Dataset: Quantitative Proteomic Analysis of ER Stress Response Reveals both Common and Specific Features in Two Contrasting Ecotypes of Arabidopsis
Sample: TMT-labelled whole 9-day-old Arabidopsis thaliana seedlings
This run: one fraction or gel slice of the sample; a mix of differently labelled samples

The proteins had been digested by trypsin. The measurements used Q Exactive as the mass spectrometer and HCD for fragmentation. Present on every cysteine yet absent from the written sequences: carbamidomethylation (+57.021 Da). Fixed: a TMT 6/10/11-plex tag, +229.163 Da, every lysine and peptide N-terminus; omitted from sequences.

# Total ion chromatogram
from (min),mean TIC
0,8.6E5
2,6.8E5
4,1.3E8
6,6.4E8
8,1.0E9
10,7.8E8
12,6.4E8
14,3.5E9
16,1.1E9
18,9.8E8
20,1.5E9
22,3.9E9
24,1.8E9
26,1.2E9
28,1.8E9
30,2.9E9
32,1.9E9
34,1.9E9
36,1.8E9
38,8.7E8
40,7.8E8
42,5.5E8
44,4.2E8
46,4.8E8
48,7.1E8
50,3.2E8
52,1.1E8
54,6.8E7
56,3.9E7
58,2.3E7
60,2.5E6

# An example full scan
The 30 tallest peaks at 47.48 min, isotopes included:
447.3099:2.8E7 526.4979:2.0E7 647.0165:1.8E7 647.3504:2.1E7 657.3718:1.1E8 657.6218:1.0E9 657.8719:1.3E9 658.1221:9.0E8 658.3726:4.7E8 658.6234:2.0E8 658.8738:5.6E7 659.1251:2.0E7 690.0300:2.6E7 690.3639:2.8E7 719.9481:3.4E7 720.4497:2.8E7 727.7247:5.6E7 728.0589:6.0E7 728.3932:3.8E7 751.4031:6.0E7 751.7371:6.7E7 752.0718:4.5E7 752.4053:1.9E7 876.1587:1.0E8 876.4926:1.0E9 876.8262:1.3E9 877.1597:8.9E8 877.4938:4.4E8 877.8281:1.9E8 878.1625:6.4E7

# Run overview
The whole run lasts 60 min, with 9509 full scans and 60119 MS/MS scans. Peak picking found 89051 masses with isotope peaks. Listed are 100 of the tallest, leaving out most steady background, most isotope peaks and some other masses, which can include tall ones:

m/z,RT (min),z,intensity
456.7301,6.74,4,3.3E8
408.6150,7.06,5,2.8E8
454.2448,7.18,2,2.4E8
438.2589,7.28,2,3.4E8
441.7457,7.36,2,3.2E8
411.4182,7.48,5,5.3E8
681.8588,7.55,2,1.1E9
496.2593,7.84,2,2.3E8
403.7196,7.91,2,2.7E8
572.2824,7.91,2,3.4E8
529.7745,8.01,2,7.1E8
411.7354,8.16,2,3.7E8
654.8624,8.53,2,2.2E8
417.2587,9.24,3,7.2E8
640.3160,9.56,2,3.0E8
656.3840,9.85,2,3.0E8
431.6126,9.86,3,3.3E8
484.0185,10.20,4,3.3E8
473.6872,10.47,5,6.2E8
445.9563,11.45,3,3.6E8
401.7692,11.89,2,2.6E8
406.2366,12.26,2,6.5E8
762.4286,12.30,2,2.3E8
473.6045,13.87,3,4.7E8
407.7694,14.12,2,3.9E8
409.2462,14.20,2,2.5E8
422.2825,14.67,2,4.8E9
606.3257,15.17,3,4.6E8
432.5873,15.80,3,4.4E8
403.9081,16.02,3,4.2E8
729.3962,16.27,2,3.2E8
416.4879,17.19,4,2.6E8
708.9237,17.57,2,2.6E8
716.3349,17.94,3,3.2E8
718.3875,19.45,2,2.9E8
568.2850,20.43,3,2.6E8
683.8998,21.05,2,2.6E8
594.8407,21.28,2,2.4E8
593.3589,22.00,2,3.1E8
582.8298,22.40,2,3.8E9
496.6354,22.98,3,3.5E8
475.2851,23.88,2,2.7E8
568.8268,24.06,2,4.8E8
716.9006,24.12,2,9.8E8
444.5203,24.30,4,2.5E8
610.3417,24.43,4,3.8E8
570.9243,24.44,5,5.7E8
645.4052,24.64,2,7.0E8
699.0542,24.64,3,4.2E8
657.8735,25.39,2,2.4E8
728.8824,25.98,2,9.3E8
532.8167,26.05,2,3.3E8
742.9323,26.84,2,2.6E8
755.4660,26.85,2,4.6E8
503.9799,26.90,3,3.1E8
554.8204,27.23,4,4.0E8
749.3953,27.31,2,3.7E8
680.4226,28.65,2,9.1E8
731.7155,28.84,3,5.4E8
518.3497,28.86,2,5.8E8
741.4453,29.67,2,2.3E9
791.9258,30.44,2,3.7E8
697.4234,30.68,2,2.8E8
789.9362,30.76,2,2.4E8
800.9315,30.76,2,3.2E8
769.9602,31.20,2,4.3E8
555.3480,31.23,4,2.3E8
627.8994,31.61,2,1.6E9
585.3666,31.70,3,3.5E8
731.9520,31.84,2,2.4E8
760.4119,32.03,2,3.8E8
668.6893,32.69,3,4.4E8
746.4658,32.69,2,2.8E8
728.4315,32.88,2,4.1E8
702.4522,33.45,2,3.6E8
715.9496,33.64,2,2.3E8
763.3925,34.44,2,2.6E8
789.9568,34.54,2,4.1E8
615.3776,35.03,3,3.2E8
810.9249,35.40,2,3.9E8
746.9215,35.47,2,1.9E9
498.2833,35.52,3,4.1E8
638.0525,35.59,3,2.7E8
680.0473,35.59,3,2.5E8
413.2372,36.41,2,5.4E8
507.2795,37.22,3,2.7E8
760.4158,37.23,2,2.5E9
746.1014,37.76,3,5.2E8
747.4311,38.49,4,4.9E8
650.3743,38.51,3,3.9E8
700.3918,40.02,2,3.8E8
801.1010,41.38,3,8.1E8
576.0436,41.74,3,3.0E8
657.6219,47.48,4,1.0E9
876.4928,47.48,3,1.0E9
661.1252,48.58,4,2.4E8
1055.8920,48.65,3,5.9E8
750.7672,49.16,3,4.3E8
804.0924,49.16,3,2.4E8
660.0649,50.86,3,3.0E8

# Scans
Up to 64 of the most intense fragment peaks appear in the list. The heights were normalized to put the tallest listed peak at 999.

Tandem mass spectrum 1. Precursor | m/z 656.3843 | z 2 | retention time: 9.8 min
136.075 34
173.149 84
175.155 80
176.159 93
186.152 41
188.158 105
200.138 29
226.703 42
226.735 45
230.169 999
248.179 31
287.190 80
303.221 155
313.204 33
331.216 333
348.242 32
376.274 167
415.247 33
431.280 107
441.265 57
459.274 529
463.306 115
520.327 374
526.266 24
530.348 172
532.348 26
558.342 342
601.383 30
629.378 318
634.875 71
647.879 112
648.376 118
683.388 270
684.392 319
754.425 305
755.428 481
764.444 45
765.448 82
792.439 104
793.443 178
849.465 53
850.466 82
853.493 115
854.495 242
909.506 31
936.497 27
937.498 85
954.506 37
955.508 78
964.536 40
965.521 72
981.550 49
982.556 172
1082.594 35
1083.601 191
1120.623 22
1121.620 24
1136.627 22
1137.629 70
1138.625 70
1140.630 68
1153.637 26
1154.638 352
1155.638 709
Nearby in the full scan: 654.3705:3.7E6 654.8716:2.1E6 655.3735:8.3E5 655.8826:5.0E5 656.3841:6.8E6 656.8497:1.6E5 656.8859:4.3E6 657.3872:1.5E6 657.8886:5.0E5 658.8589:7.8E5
Peptide: TQVAYGSK
Confidence: high, 99%
Competing matches: nothing close
Annotation:
| m/z | ion |
|---|---|
| 136.08 | immonium Y |
| 230.17 | intact tag |
| 303.22 | a1 |
| 331.22 | b1 |
| 376.27 | y1 |
| 431.28 | a2 |
| 441.27 | b2-H2O |
| 459.27 | b2 |
| 463.31 | y2 |
| 520.33 | y3 |
| 530.35 | a3 |
| 558.34 | b3 |
| 601.38 | a4 |
| 629.38 | b4 |
| 683.39 | y4 |
| 754.43 | y5 |
| 764.44 | a5 |
| 792.44 | b5 |
| 849.47 | b6 |
| 853.49 | y6 |
| 936.50 | b7 |
| 981.55 | y7 |

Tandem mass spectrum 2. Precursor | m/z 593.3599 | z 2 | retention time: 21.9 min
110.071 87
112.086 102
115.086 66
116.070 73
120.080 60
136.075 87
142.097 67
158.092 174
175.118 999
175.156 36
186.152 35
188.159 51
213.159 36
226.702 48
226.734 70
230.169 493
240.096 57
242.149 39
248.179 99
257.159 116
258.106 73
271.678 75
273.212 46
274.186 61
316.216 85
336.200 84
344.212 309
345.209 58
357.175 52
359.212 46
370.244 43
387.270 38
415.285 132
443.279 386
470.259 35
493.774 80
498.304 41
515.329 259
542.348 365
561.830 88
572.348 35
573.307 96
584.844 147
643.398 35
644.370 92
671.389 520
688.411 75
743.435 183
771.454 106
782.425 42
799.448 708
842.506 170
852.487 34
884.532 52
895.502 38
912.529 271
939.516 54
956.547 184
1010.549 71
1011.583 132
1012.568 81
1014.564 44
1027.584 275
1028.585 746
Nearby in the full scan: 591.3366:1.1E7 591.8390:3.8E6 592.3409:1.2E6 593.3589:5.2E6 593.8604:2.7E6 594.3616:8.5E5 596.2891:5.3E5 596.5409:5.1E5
Peptide: NVVEQLVR
Confidence: high, 99%
Competing matches: nothing close
Annotation:
| m/z | ion |
|---|---|
| 112.09 | immonium R-NH3 |
| 158.09 | y1-NH3 |
| 175.12 | y1 |
| 213.16 | internal-LV |
| 230.17 | intact tag |
| 240.10 | internal-EQ-H2O |
| 242.15 | internal-QL |
| 257.16 | y2-NH3 |
| 258.11 | internal-EQ |
| 274.19 | y2 |
| 316.22 | a1 |
| 344.21 | b1 |
| 345.21 | b1+i |
| 357.18 | internal-VEQ |
| 370.24 | y3-NH3 |
| 387.27 | y3 |
| 415.29 | a2 |
| 443.28 | b2 |
| 470.26 | internal-VEQL |
| 498.30 | y4-NH3 |
| 515.33 | y4 |
| 542.35 | b3 |
| 584.84 | parent-NH3^2 |
| 643.40 | a4 |
| 644.37 | y5 |
| 671.39 | b4 |
| 743.44 | y6 |
| 771.45 | a5 |
| 782.43 | b5-NH3 |
| 799.45 | b5 |
| 842.51 | y7 |
| 884.53 | a6 |
| 895.50 | b6-NH3 |
| 912.53 | b6 |

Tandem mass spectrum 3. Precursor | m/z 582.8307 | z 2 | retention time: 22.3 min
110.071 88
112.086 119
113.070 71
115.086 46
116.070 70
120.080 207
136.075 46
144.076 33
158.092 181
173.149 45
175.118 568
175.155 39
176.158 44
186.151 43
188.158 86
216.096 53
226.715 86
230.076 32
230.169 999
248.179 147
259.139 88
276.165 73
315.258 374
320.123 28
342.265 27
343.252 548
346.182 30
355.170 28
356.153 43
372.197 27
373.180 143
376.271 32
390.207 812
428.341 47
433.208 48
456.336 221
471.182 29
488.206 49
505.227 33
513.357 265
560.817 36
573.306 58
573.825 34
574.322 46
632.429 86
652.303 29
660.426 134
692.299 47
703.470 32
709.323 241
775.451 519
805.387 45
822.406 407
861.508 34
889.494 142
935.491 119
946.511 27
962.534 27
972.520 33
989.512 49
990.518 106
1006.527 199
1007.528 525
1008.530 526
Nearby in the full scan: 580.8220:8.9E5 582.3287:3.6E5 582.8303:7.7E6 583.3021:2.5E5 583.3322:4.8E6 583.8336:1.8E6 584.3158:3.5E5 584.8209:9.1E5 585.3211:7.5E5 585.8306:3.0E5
Peptide: IIGFDNTR
Confidence: high, 99%
Competing matches: nothing close
Annotation:
| m/z | ion |
|---|---|
| 112.09 | immonium R-NH3 |
| 120.08 | immonium F |
| 158.09 | y1-NH3 |
| 175.12 | y1 |
| 216.10 | internal-NT |
| 230.08 | internal-DN |
| 230.17 | intact tag |
| 259.14 | y2-NH3 |
| 276.17 | y2 |
| 315.26 | a1 |
| 320.12 | internal-GFD |
| 343.25 | b1 |
| 372.20 | y3-H2O |
| 373.18 | y3-NH3 |
| 390.21 | y3 |
| 428.34 | a2 |
| 433.21 | internal-IGFD |
| 456.34 | b2 |
| 488.21 | y4-NH3 |
| 513.36 | b3 |
| 573.83 | parent-H2O^2 |
| 574.32 | parent-NH3^2 |
| 632.43 | a4 |
| 652.30 | y5 |
| 660.43 | b4 |
| 692.30 | y6-NH3 |
| 709.32 | y6 |
| 775.45 | b5 |
| 805.39 | y7-NH3 |
| 822.41 | y7 |
| 861.51 | a6 |
| 889.49 | b6 |

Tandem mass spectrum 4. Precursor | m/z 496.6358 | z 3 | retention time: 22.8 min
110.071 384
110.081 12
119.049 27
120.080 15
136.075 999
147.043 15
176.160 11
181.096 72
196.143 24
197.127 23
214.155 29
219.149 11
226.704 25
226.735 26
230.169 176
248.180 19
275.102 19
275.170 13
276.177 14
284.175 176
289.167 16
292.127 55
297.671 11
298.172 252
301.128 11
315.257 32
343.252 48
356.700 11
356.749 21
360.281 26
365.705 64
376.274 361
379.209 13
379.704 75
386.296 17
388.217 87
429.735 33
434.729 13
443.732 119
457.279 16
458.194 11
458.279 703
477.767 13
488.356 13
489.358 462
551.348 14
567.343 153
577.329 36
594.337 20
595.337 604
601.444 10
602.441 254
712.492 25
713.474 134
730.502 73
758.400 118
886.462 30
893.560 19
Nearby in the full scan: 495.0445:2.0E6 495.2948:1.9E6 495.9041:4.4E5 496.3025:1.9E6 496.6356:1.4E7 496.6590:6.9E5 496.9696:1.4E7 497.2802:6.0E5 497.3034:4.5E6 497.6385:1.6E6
Peptide: LDHYQILK
Confidence: high, 99%
Competing matches: nothing close
Annotation:
| m/z | ion |
|---|---|
| 110.07 | immonium H |
| 136.08 | immonium Y |
| 230.17 | intact tag |
| 289.17 | b3-H2O^2 |
| 292.13 | internal-YQ |
| 298.17 | b3^2 |
| 301.13 | internal-HY |
| 315.26 | a1 |
| 343.25 | b1 |
| 376.27 | y1 |
| 379.70 | b4^2 |
| 434.73 | b5-H2O^2 |
| 443.73 | b5^2 |
| 458.28 | b2 |
| 489.36 | y2 |
| 567.34 | a3 |
| 577.33 | b3-H2O |
| 595.34 | b3 |
| 602.44 | y3 |
| 712.49 | y4-H2O |
| 713.47 | y4-NH3 |
| 730.50 | y4 |
| 758.40 | b4 |
| 886.46 | b5 |
| 893.56 | y5 |

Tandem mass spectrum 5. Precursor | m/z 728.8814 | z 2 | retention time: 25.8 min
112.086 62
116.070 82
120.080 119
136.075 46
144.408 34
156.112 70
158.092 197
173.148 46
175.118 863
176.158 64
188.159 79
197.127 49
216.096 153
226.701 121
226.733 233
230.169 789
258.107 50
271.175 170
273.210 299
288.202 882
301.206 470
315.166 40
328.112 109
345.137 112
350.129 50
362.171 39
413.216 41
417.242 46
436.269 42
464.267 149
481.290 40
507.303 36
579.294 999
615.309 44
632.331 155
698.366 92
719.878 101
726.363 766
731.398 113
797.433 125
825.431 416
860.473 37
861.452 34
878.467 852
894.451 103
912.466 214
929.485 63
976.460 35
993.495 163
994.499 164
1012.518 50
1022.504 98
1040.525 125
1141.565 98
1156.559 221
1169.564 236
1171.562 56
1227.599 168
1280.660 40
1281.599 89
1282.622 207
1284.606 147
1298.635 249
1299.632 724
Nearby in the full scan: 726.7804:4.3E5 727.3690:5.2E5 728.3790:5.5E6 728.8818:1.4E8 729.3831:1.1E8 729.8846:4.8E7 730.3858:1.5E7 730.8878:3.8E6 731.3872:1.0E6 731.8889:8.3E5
Peptide: AYDFVSQEIR
Confidence: high, 99%
Competing matches: nothing close
Annotation:
| m/z | ion |
|---|---|
| 112.09 | immonium R-NH3 |
| 120.08 | immonium F |
| 136.08 | immonium Y |
| 158.09 | y1-NH3 |
| 175.12 | y1 |
| 216.10 | internal-SQ |
| 230.17 | intact tag |
| 258.11 | internal-QE |
| 271.18 | y2-NH3 |
| 273.21 | a1 |
| 288.20 | y2 |
| 301.21 | b1 |
| 315.17 | internal-VSQ |
| 345.14 | internal-SQE |
| 362.17 | internal-DFV |
| 417.24 | y3 |
| 436.27 | a2 |
| 464.27 | b2 |
| 579.29 | b3 |
| 615.31 | y5-NH3 |
| 632.33 | y5 |
| 698.37 | a4 |
| 719.88 | parent-H2O^2 |
| 726.36 | b4 |
| 731.40 | y6 |
| 797.43 | a5 |
| 825.43 | b5 |
| 878.47 | y7 |
| 894.45 | b6-H2O |
| 912.47 | b6 |
| 976.46 | y8-NH3 |
| 993.50 | y8 |
| 994.50 | y8+i |
| 1012.52 | a7 |
| 1022.50 | b7-H2O |
| 1040.53 | b7 |
| 1141.57 | a8 |
| 1156.56 | y9 |
| 1169.56 | b8 |

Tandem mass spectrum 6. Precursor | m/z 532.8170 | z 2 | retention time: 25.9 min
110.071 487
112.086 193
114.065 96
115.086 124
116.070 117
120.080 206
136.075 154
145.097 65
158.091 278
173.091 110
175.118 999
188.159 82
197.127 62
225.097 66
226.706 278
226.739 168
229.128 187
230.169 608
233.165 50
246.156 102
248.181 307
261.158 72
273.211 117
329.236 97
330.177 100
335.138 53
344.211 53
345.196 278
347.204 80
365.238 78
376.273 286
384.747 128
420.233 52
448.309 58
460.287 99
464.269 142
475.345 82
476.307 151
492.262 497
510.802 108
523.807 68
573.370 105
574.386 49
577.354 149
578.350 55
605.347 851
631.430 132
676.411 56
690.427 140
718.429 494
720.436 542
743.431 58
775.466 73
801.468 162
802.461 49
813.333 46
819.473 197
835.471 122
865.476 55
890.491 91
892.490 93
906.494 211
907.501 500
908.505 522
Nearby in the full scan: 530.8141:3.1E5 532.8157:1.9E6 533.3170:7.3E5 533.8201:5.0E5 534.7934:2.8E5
Peptide: DFLLTAR
Confidence: high, 99%
Competing matches: nothing close
Annotation:
| m/z | ion |
|---|---|
| 112.09 | immonium R-NH3 |
| 120.08 | immonium F |
| 145.10 | internal-TA-CO |
| 158.09 | y1-NH3 |
| 173.09 | internal-TA |
| 175.12 | y1 |
| 229.13 | y2-NH3 |
| 230.17 | intact tag |
| 233.17 | internal-FL-CO |
| 246.16 | y2 |
| 261.16 | internal-FL |
| 330.18 | y3-NH3 |
| 345.20 | b1 |
| 347.20 | y3 |
| 460.29 | y4 |
| 464.27 | a2 |
| 492.26 | b2 |
| 523.81 | parent-H2O^2 |
| 573.37 | y5 |
| 577.35 | a3 |
| 578.35 | a3+i |
| 605.35 | b3 |
| 690.43 | a4 |
| 718.43 | b4 |
| 720.44 | y6 |
| 801.47 | b5-H2O |
| 802.46 | b5-H2O+i |
| 819.47 | b5 |

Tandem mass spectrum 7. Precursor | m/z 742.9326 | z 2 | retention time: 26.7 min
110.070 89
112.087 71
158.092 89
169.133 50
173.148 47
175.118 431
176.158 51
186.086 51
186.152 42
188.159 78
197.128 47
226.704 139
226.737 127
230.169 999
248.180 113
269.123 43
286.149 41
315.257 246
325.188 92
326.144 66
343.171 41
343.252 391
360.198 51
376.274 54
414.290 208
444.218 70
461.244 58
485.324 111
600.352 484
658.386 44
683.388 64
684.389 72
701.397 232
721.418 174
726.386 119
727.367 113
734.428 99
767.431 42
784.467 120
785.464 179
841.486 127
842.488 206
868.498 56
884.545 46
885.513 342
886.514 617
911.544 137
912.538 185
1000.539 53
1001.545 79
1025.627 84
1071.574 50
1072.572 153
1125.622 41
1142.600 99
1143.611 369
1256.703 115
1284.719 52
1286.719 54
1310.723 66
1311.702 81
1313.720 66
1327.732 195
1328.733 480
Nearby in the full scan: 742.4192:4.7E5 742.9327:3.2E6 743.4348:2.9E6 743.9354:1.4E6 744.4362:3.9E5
Peptide: LAADTPLLTGQR
Confidence: high, 99%
Competing matches: nothing close
Annotation:
| m/z | ion |
|---|---|
| 112.09 | immonium R-NH3 |
| 158.09 | y1-NH3 |
| 175.12 | y1 |
| 230.17 | intact tag |
| 286.15 | y2-NH3 |
| 315.26 | a1 |
| 343.17 | y3-NH3 |
| 343.25 | b1 |
| 360.20 | y3 |
| 414.29 | b2 |
| 444.22 | y4-NH3 |
| 461.24 | y4 |
| 485.32 | b3 |
| 600.35 | b4 |
| 683.39 | b5-H2O |
| 701.40 | b5 |
| 734.43 | parent-NH3^2 |
| 767.43 | y7-NH3 |
| 784.47 | y7 |
| 868.50 | y8-NH3 |
| 885.51 | y8 |
| 911.54 | b7 |
| 1000.54 | y9 |
| 1071.57 | y10 |
| 1142.60 | y11 |
| 1310.72 | b11 |

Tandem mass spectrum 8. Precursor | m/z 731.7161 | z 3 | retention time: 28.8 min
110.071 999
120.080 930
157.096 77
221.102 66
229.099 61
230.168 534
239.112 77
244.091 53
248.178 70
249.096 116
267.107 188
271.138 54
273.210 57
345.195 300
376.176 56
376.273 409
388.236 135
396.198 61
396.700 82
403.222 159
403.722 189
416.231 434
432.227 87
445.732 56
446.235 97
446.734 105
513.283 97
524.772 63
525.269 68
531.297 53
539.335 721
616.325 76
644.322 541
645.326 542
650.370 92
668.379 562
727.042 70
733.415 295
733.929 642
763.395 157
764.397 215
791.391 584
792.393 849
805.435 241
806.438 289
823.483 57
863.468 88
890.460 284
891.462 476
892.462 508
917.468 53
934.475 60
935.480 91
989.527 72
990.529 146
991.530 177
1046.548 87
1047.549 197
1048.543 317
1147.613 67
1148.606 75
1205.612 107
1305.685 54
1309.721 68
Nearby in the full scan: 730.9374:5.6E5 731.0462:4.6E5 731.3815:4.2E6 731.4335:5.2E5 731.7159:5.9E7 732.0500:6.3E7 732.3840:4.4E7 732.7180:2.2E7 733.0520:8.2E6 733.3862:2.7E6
Peptide: DAPMFVVGVNEHEYK
Confidence: high, 99%
Competing matches: nothing close
Annotation:
| m/z | ion |
|---|---|
| 110.07 | immonium H |
| 120.08 | immonium F |
| 157.10 | internal-VG |
| 229.10 | internal-PM |
| 230.17 | intact tag |
| 239.11 | internal-EH-CO |
| 244.09 | internal-NE |
| 249.10 | internal-EH-H2O |
| 267.11 | internal-EH |
| 271.14 | internal-GVN |
| 345.20 | b1 |
| 376.27 | y1 |
| 388.24 | a2 |
| 403.22 | y4^2 |
| 416.23 | b2 |
| 513.28 | b3 |
| 539.34 | y2 |
| 616.33 | a4 |
| 644.32 | b4 |
| 650.37 | y3-H2O |
| 668.38 | y3 |
| 763.40 | a5 |
| 791.39 | b5 |
| 805.44 | y4 |
| 890.46 | b6 |
| 934.48 | y5 |
| 989.53 | b7 |
| 1046.55 | b8 |

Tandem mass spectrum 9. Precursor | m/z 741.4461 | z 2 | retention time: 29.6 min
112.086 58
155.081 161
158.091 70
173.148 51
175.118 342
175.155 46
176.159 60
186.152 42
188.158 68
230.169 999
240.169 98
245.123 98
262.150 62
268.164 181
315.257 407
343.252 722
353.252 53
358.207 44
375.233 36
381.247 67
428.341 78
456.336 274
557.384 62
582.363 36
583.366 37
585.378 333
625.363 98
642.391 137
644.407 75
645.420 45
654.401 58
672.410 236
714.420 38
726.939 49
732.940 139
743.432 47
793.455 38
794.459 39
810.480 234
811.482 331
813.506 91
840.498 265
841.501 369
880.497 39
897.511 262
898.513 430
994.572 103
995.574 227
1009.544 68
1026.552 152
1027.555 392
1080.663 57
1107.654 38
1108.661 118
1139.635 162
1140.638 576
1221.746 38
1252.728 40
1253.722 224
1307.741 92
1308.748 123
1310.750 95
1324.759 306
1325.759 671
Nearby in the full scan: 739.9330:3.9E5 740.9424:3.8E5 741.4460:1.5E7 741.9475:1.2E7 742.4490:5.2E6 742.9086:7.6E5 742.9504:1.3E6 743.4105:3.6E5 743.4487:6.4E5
Peptide: LIESPAPGIISR
Confidence: high, 99%
Competing matches: nothing close
Annotation:
| m/z | ion |
|---|---|
| 112.09 | immonium R-NH3 |
| 155.08 | internal-PG |
| 158.09 | y1-NH3 |
| 175.12 | y1 |
| 230.17 | intact tag |
| 245.12 | y2-NH3 |
| 262.15 | y2 |
| 268.16 | internal-PGI |
| 315.26 | a1 |
| 343.25 | b1 |
| 358.21 | y3-NH3 |
| 375.23 | y3 |
| 381.25 | internal-PGII |
| 428.34 | a2 |
| 456.34 | b2 |
| 557.38 | a3 |
| 585.38 | b3 |
| 625.36 | y6-NH3 |
| 642.39 | y6 |
| 644.41 | a4 |
| 645.42 | a4+i |
| 654.40 | b4-H2O |
| 672.41 | b4 |
| 793.46 | y8-NH3 |
| 794.46 | y8-NH3+i |
| 810.48 | y8 |
| 840.50 | b6 |
| 897.51 | y9 |
| 994.57 | b8 |
| 1026.55 | y10 |
| 1107.65 | b9 |
| 1139.64 | y11 |

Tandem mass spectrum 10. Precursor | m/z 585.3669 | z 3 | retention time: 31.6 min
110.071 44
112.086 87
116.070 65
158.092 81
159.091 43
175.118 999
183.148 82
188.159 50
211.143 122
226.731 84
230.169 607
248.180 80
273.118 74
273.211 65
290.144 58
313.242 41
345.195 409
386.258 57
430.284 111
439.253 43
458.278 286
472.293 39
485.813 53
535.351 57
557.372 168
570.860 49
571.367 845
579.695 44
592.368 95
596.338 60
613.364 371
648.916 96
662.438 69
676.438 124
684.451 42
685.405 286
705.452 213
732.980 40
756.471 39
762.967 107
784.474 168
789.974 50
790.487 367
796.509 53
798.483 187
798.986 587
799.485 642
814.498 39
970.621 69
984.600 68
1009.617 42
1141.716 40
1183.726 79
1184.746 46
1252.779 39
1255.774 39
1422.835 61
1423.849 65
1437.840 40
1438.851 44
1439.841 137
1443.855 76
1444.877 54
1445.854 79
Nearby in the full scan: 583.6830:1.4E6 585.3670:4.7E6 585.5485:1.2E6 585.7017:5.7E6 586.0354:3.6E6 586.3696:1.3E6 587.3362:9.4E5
Peptide: DIINVKPLIDR
Confidence: high, 99%
Competing matches: nothing close
Annotation:
| m/z | ion |
|---|---|
| 112.09 | immonium R-NH3 |
| 158.09 | y1-NH3 |
| 175.12 | y1 |
| 183.15 | internal-PL-CO |
| 211.14 | internal-PL |
| 230.17 | intact tag |
| 273.12 | y2-NH3 |
| 290.14 | y2 |
| 345.20 | b1 |
| 430.28 | a2 |
| 439.25 | internal-PLID |
| 458.28 | b2 |
| 485.81 | y6^2 |
| 535.35 | y7^2 |
| 571.37 | b3 |
| 579.70 | parent-NH3^3 |
| 592.37 | y8^2 |
| 596.34 | y5-NH3 |
| 613.36 | y5 |
| 648.92 | y9^2 |
| 676.44 | b8^2 |
| 684.45 | internal-INVK |
| 685.41 | b4 |
| 705.45 | y10^2 |
| 732.98 | b9^2 |
| 756.47 | a5 |
| 784.47 | b5 |
| 790.49 | b10^2 |
| 970.62 | y6 |
| 1141.72 | b6 |
| 1183.73 | y8 |
| 1184.75 | y8+i |

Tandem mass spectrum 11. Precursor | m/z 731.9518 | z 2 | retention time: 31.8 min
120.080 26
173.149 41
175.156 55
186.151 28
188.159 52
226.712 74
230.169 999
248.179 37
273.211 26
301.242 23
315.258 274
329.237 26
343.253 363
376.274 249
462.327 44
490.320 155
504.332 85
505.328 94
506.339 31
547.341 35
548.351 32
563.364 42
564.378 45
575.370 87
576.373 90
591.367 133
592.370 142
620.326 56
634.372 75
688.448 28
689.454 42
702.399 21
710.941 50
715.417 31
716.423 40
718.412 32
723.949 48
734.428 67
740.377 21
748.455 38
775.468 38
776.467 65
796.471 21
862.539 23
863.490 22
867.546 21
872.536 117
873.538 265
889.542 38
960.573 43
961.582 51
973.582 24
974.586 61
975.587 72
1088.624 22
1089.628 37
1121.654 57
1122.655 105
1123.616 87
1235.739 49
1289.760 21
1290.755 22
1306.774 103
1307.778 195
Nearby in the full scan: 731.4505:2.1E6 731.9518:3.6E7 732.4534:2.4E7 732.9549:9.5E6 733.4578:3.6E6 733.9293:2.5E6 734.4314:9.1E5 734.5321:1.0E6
Peptide: LFTPSLAQK
Confidence: high, 99%
Competing matches: nothing close
Annotation:
| m/z | ion |
|---|---|
| 120.08 | immonium F |
| 230.17 | intact tag |
| 315.26 | a1 |
| 343.25 | b1 |
| 376.27 | y1 |
| 462.33 | a2 |
| 490.32 | b2 |
| 504.33 | y2 |
| 575.37 | y3 |
| 591.37 | b3 |
| 872.54 | y6 |
| 973.58 | y7 |

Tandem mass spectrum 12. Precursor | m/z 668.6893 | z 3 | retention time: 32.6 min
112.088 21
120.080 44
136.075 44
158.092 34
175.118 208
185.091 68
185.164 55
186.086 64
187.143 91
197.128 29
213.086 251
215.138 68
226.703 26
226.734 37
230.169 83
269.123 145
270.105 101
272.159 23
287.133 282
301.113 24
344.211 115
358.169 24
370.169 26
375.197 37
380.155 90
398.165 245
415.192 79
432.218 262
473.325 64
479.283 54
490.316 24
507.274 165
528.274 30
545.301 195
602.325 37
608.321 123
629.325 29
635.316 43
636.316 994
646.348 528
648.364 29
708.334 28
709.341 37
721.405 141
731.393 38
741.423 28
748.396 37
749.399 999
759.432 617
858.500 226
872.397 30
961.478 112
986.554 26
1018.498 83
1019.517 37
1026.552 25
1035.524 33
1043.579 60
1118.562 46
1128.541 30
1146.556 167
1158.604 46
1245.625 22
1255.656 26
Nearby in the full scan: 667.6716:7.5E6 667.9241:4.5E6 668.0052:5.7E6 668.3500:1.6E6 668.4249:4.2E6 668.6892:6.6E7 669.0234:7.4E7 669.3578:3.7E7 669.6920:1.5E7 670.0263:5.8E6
Peptide: NYELPDGQVITIGAER
Confidence: high, 99%
Competing matches: nothing close
Annotation:
| m/z | ion |
|---|---|
| 112.09 | immonium R-NH3 |
| 136.08 | immonium Y |
| 158.09 | y1-NH3 |
| 175.12 | y1 |
| 185.09 | internal-PD-CO |
| 186.09 | internal-GQ |
| 187.14 | internal-IT-CO |
| 197.13 | internal-IT-H2O |
| 213.09 | internal-PD |
| 215.14 | internal-IT |
| 230.17 | intact tag |
| 270.11 | internal-PDG |
| 272.16 | internal-TIG |
| 287.13 | y2-NH3 |
| 301.11 | internal-DGQ |
| 344.21 | b1 |
| 358.17 | y3-NH3 |
| 375.20 | y3 |
| 398.17 | internal-PDGQ |
| 415.19 | y4-NH3 |
| 432.22 | y4 |
| 479.28 | a2 |
| 507.27 | b2 |
| 528.27 | y5-NH3 |
| 545.30 | y5 |
| 608.32 | a3 |
| 629.33 | y6-NH3 |
| 636.32 | b3 |
| 646.35 | y6 |
| 721.41 | a4 |
| 731.39 | b4-H2O |
| 741.42 | y7-H2O |
| 749.40 | b4 |
| 759.43 | y7 |
| 858.50 | y8 |
| 961.48 | b6 |
| 986.55 | y9 |
| 1018.50 | b7 |
| 1019.52 | b7+i |
| 1026.55 | y10-NH3 |
| 1043.58 | y10 |
| 1118.56 | a8 |
| 1128.54 | b8-H2O |
| 1146.56 | b8 |
| 1158.60 | y11 |
| 1245.63 | b9 |
| 1255.66 | y12 |

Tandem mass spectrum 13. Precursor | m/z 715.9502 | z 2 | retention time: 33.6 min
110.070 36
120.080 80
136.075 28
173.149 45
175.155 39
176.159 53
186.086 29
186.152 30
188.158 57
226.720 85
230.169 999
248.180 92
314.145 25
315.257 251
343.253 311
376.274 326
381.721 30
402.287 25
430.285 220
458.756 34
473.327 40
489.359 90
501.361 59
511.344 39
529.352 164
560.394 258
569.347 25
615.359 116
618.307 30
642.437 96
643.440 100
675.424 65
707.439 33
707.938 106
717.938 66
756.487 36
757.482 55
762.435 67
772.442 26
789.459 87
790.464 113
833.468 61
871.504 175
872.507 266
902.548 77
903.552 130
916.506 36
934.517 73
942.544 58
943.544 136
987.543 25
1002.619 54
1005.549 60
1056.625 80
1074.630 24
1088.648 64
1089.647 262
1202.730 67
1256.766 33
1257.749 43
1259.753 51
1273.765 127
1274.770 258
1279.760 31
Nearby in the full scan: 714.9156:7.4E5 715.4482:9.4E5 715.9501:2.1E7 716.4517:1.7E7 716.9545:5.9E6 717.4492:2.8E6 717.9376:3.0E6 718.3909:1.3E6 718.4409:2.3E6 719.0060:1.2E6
Peptide: ISVLNDALK
Confidence: high, 99%
Competing matches: nothing close
Annotation:
| m/z | ion |
|---|---|
| 230.17 | intact tag |
| 315.26 | a1 |
| 343.25 | b1 |
| 376.27 | y1 |
| 402.29 | a2 |
| 430.29 | b2 |
| 489.36 | y2 |
| 501.36 | a3 |
| 511.34 | b3-H2O |
| 529.35 | b3 |
| 560.39 | y3 |
| 642.44 | b4 |
| 675.42 | y4 |
| 707.44 | parent-NH3^2 |
| 756.49 | b5 |
| 772.44 | y5-NH3 |
| 789.46 | y5 |
| 871.50 | b6 |
| 902.55 | y6 |
| 942.54 | b7 |
| 1088.65 | y8 |

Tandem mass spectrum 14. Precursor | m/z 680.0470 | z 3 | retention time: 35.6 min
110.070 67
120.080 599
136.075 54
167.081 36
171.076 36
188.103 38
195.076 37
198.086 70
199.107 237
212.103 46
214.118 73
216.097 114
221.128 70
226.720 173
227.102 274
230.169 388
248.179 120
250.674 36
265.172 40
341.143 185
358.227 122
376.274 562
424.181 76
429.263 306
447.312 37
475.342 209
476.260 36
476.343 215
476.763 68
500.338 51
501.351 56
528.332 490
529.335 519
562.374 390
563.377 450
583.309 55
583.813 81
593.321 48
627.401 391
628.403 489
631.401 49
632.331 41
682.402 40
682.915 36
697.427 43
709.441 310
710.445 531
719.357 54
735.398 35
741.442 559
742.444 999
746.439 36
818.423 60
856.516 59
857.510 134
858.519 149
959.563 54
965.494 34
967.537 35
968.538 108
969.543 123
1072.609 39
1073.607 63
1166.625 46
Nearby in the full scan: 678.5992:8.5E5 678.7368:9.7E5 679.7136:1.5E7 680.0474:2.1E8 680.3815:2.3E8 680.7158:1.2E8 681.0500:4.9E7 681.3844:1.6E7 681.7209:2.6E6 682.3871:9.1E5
Peptide: QAVVNPENTFFSVK
Confidence: high, 99%
Competing matches: nothing close
Annotation:
| m/z | ion |
|---|---|
| 120.08 | immonium F |
| 230.17 | intact tag |
| 341.14 | internal-NPE |
| 358.23 | b1 |
| 376.27 | y1 |
| 429.26 | b2 |
| 475.34 | y2 |
| 500.34 | a3 |
| 528.33 | b3 |
| 562.37 | y3 |
| 627.40 | b4 |
| 709.44 | y4 |
| 741.44 | b5 |
| 856.52 | y5 |
| 967.54 | b7 |

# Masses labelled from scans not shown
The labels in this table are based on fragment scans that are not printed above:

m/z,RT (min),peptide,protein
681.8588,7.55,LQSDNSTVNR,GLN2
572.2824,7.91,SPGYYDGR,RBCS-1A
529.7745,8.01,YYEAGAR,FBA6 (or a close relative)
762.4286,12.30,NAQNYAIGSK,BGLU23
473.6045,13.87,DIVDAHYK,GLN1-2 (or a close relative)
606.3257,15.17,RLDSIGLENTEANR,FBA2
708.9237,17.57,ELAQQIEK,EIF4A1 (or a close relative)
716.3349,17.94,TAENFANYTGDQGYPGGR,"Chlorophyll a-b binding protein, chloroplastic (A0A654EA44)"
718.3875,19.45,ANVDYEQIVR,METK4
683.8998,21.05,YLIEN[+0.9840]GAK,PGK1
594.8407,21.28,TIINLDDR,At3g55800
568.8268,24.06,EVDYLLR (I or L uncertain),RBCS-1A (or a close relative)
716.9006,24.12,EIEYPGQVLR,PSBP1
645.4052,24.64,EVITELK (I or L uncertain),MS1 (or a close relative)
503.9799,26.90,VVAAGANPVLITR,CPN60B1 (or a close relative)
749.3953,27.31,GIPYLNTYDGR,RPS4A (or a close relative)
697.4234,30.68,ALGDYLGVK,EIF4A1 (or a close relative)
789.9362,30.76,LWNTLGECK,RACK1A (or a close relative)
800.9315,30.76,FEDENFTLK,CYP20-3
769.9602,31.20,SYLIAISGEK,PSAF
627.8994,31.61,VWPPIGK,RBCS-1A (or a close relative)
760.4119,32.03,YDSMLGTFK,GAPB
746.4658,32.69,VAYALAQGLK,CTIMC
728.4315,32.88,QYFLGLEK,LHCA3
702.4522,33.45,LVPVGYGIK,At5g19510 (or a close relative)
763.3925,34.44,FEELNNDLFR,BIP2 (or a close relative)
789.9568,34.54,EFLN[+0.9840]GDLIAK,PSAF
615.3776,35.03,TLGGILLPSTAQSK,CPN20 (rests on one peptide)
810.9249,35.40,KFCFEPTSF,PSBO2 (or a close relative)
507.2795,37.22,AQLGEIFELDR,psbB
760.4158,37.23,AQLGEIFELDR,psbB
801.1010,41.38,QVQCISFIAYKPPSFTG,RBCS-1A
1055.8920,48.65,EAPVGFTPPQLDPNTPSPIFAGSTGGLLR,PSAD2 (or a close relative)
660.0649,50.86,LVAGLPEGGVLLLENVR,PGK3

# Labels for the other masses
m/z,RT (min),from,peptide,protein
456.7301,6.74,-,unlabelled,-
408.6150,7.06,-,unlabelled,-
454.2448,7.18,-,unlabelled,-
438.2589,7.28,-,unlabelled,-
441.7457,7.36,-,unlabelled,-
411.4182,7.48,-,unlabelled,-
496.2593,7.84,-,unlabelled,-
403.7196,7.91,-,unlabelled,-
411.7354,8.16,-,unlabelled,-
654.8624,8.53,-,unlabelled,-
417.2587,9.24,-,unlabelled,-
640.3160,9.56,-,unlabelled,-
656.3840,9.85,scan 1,TQVAYGSK,At3g55800
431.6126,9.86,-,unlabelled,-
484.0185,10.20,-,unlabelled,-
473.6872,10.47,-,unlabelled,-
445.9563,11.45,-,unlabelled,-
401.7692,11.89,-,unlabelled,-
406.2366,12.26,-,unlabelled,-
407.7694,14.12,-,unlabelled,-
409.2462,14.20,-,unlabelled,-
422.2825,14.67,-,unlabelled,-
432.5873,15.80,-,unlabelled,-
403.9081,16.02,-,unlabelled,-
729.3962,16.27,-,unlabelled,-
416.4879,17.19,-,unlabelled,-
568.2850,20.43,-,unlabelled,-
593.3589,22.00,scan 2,NVVEQLVR,GLO1
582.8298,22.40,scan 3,IIGFDNTR,RBCS-1A (or a close relative)
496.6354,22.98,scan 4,LDHYQILK,RPL23AA (or a close relative)
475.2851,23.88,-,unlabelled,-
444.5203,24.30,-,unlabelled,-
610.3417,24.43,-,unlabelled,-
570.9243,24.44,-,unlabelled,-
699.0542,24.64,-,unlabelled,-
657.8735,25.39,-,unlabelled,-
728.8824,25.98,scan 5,AYDFVSQEIR,psbD
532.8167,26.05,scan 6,DFLLTAR,RPL38A
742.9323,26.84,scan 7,LAADTPLLTGQR,VHA-A
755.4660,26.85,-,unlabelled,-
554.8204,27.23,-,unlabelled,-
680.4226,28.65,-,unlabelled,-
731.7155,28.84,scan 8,DAPMFVVGVNEHEYK,GAPC2 (or a close relative)
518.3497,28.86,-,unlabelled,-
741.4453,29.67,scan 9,LIESPAPGIISR,atpA
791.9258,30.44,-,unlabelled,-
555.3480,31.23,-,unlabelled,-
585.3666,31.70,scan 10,DIINVKPLIDR,PSBQ1
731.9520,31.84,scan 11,LFTPSLAQK,MDAR5
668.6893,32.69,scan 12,NYELPDGQVITIGAER,ACT8 (or a close relative)
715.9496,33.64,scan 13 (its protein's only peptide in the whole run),ISVLNDALK,RPS15AA (rests on one peptide)
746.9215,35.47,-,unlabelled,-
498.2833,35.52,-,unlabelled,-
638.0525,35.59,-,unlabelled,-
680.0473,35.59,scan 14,QAVVNPENTFFSVK,HSP70-7 (or a close relative)
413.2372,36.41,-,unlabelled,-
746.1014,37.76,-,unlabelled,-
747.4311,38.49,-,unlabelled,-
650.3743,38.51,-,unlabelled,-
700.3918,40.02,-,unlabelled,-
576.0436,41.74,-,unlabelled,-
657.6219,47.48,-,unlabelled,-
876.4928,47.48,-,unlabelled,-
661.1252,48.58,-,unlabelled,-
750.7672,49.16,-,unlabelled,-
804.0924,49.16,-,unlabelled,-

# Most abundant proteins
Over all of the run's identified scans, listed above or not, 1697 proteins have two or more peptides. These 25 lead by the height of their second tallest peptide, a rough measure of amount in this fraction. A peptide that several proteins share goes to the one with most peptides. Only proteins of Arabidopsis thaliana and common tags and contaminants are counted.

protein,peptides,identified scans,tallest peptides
"Ribulose bisphosphate carboxylase small subunit 1A, chloroplastic (RBCS-1A, P10795)",20,77,3.8E9 1.6E9 8.1E8
"Photosystem I reaction center subunit III, chloroplastic (PSAF, Q9SHE8)",3,8,4.3E8 4.1E8 4.4E6
"Elongation factor 1-alpha 1 (A1, P0DH99)",14,37,1.5E9 2.6E8 1.8E8
"Eukaryotic initiation factor 4A-1 (EIF4A1, P41376) (or a close relative)",9,28,2.8E8 2.6E8 2.9E7
"Sedoheptulose-1,7-bisphosphatase, chloroplastic (At3g55800, P46283)",12,21,3.0E8 2.4E8 1.8E8
"Glyceraldehyde-3-phosphate dehydrogenase GAPB, chloroplastic (GAPB, P25857)",11,31,3.8E8 2.2E8 1.9E8
"Adenosylhomocysteinase 1 (SAHH1, O23255)",14,46,2.1E8 1.9E8 5.1E7
"Cytochrome f (petA, P56771)",10,21,1.9E8 1.7E8 3.0E7
"Ribulose bisphosphate carboxylase large chain (rbcL, O03042)",24,53,1.6E8 1.6E8 8.2E7
"Ribulose bisphosphate carboxylase small subunit 2B, chloroplastic (RBCS-2B, P10797) (or a close relative)",7,14,1.9E8 1.6E8 5.3E6
"Beta carbonic anhydrase 2, chloroplastic (BCA2, P42737)",12,27,1.7E8 1.5E8 3.7E7
"Heat shock 70 kDa protein BIP2 (BIP2, Q39043)",8,19,2.6E8 1.5E8 7.1E7
"Chaperonin 60 subunit beta 1, chloroplastic (CPN60B1, P21240) (or a close relative)",6,13,3.1E8 1.5E8 6.5E7
"Serine hydroxymethyltransferase 1, mitochondrial (SHM1, Q9SZJ5)",13,33,1.9E8 1.4E8 5.8E7
"Chaperone protein ClpC1, chloroplastic (CLPC1, Q9FI56)",7,23,1.9E8 1.4E8 5.5E7
"Fructose-bisphosphate aldolase 6, cytosolic (FBA6, Q9SJQ9)",8,19,7.1E8 1.4E8 1.1E7
"S-adenosylmethionine synthase 4 (METK4, Q9LUT2)",5,17,2.9E8 1.4E8 2.3E6
"CBBY-like protein (CBBY, Q94K71)",7,15,2.2E8 1.3E8 6.1E7
"Glutamine synthetase, chloroplastic/mitochondrial (GLN2, Q43127)",12,20,1.1E9 1.2E8 3.9E7
"Triosephosphate isomerase, cytosolic (CTIMC, P48491)",6,20,2.8E8 1.2E8 1.5E7
"Large ribosomal subunit protein uL1c (RPL1, Q9LY66)",5,9,1.7E8 1.2E8 1.0E7
"AT4G23670 protein (At4g23670, Q9SUR0)",4,8,1.3E8 1.1E8 6.9E7
"Heat shock 70 kDa protein 1 (HSP70-1, P22953)",23,49,1.0E8 1.0E8 1.0E8
"Ferredoxin-dependent glutamate synthase 1, chloroplastic/mitochondrial (GLU1, Q9ZNZ7)",21,36,2.0E8 9.0E7 6.0E7
"Photosystem II D2 protein (psbD, P56761)",6,19,9.3E8 9.0E7 7.8E7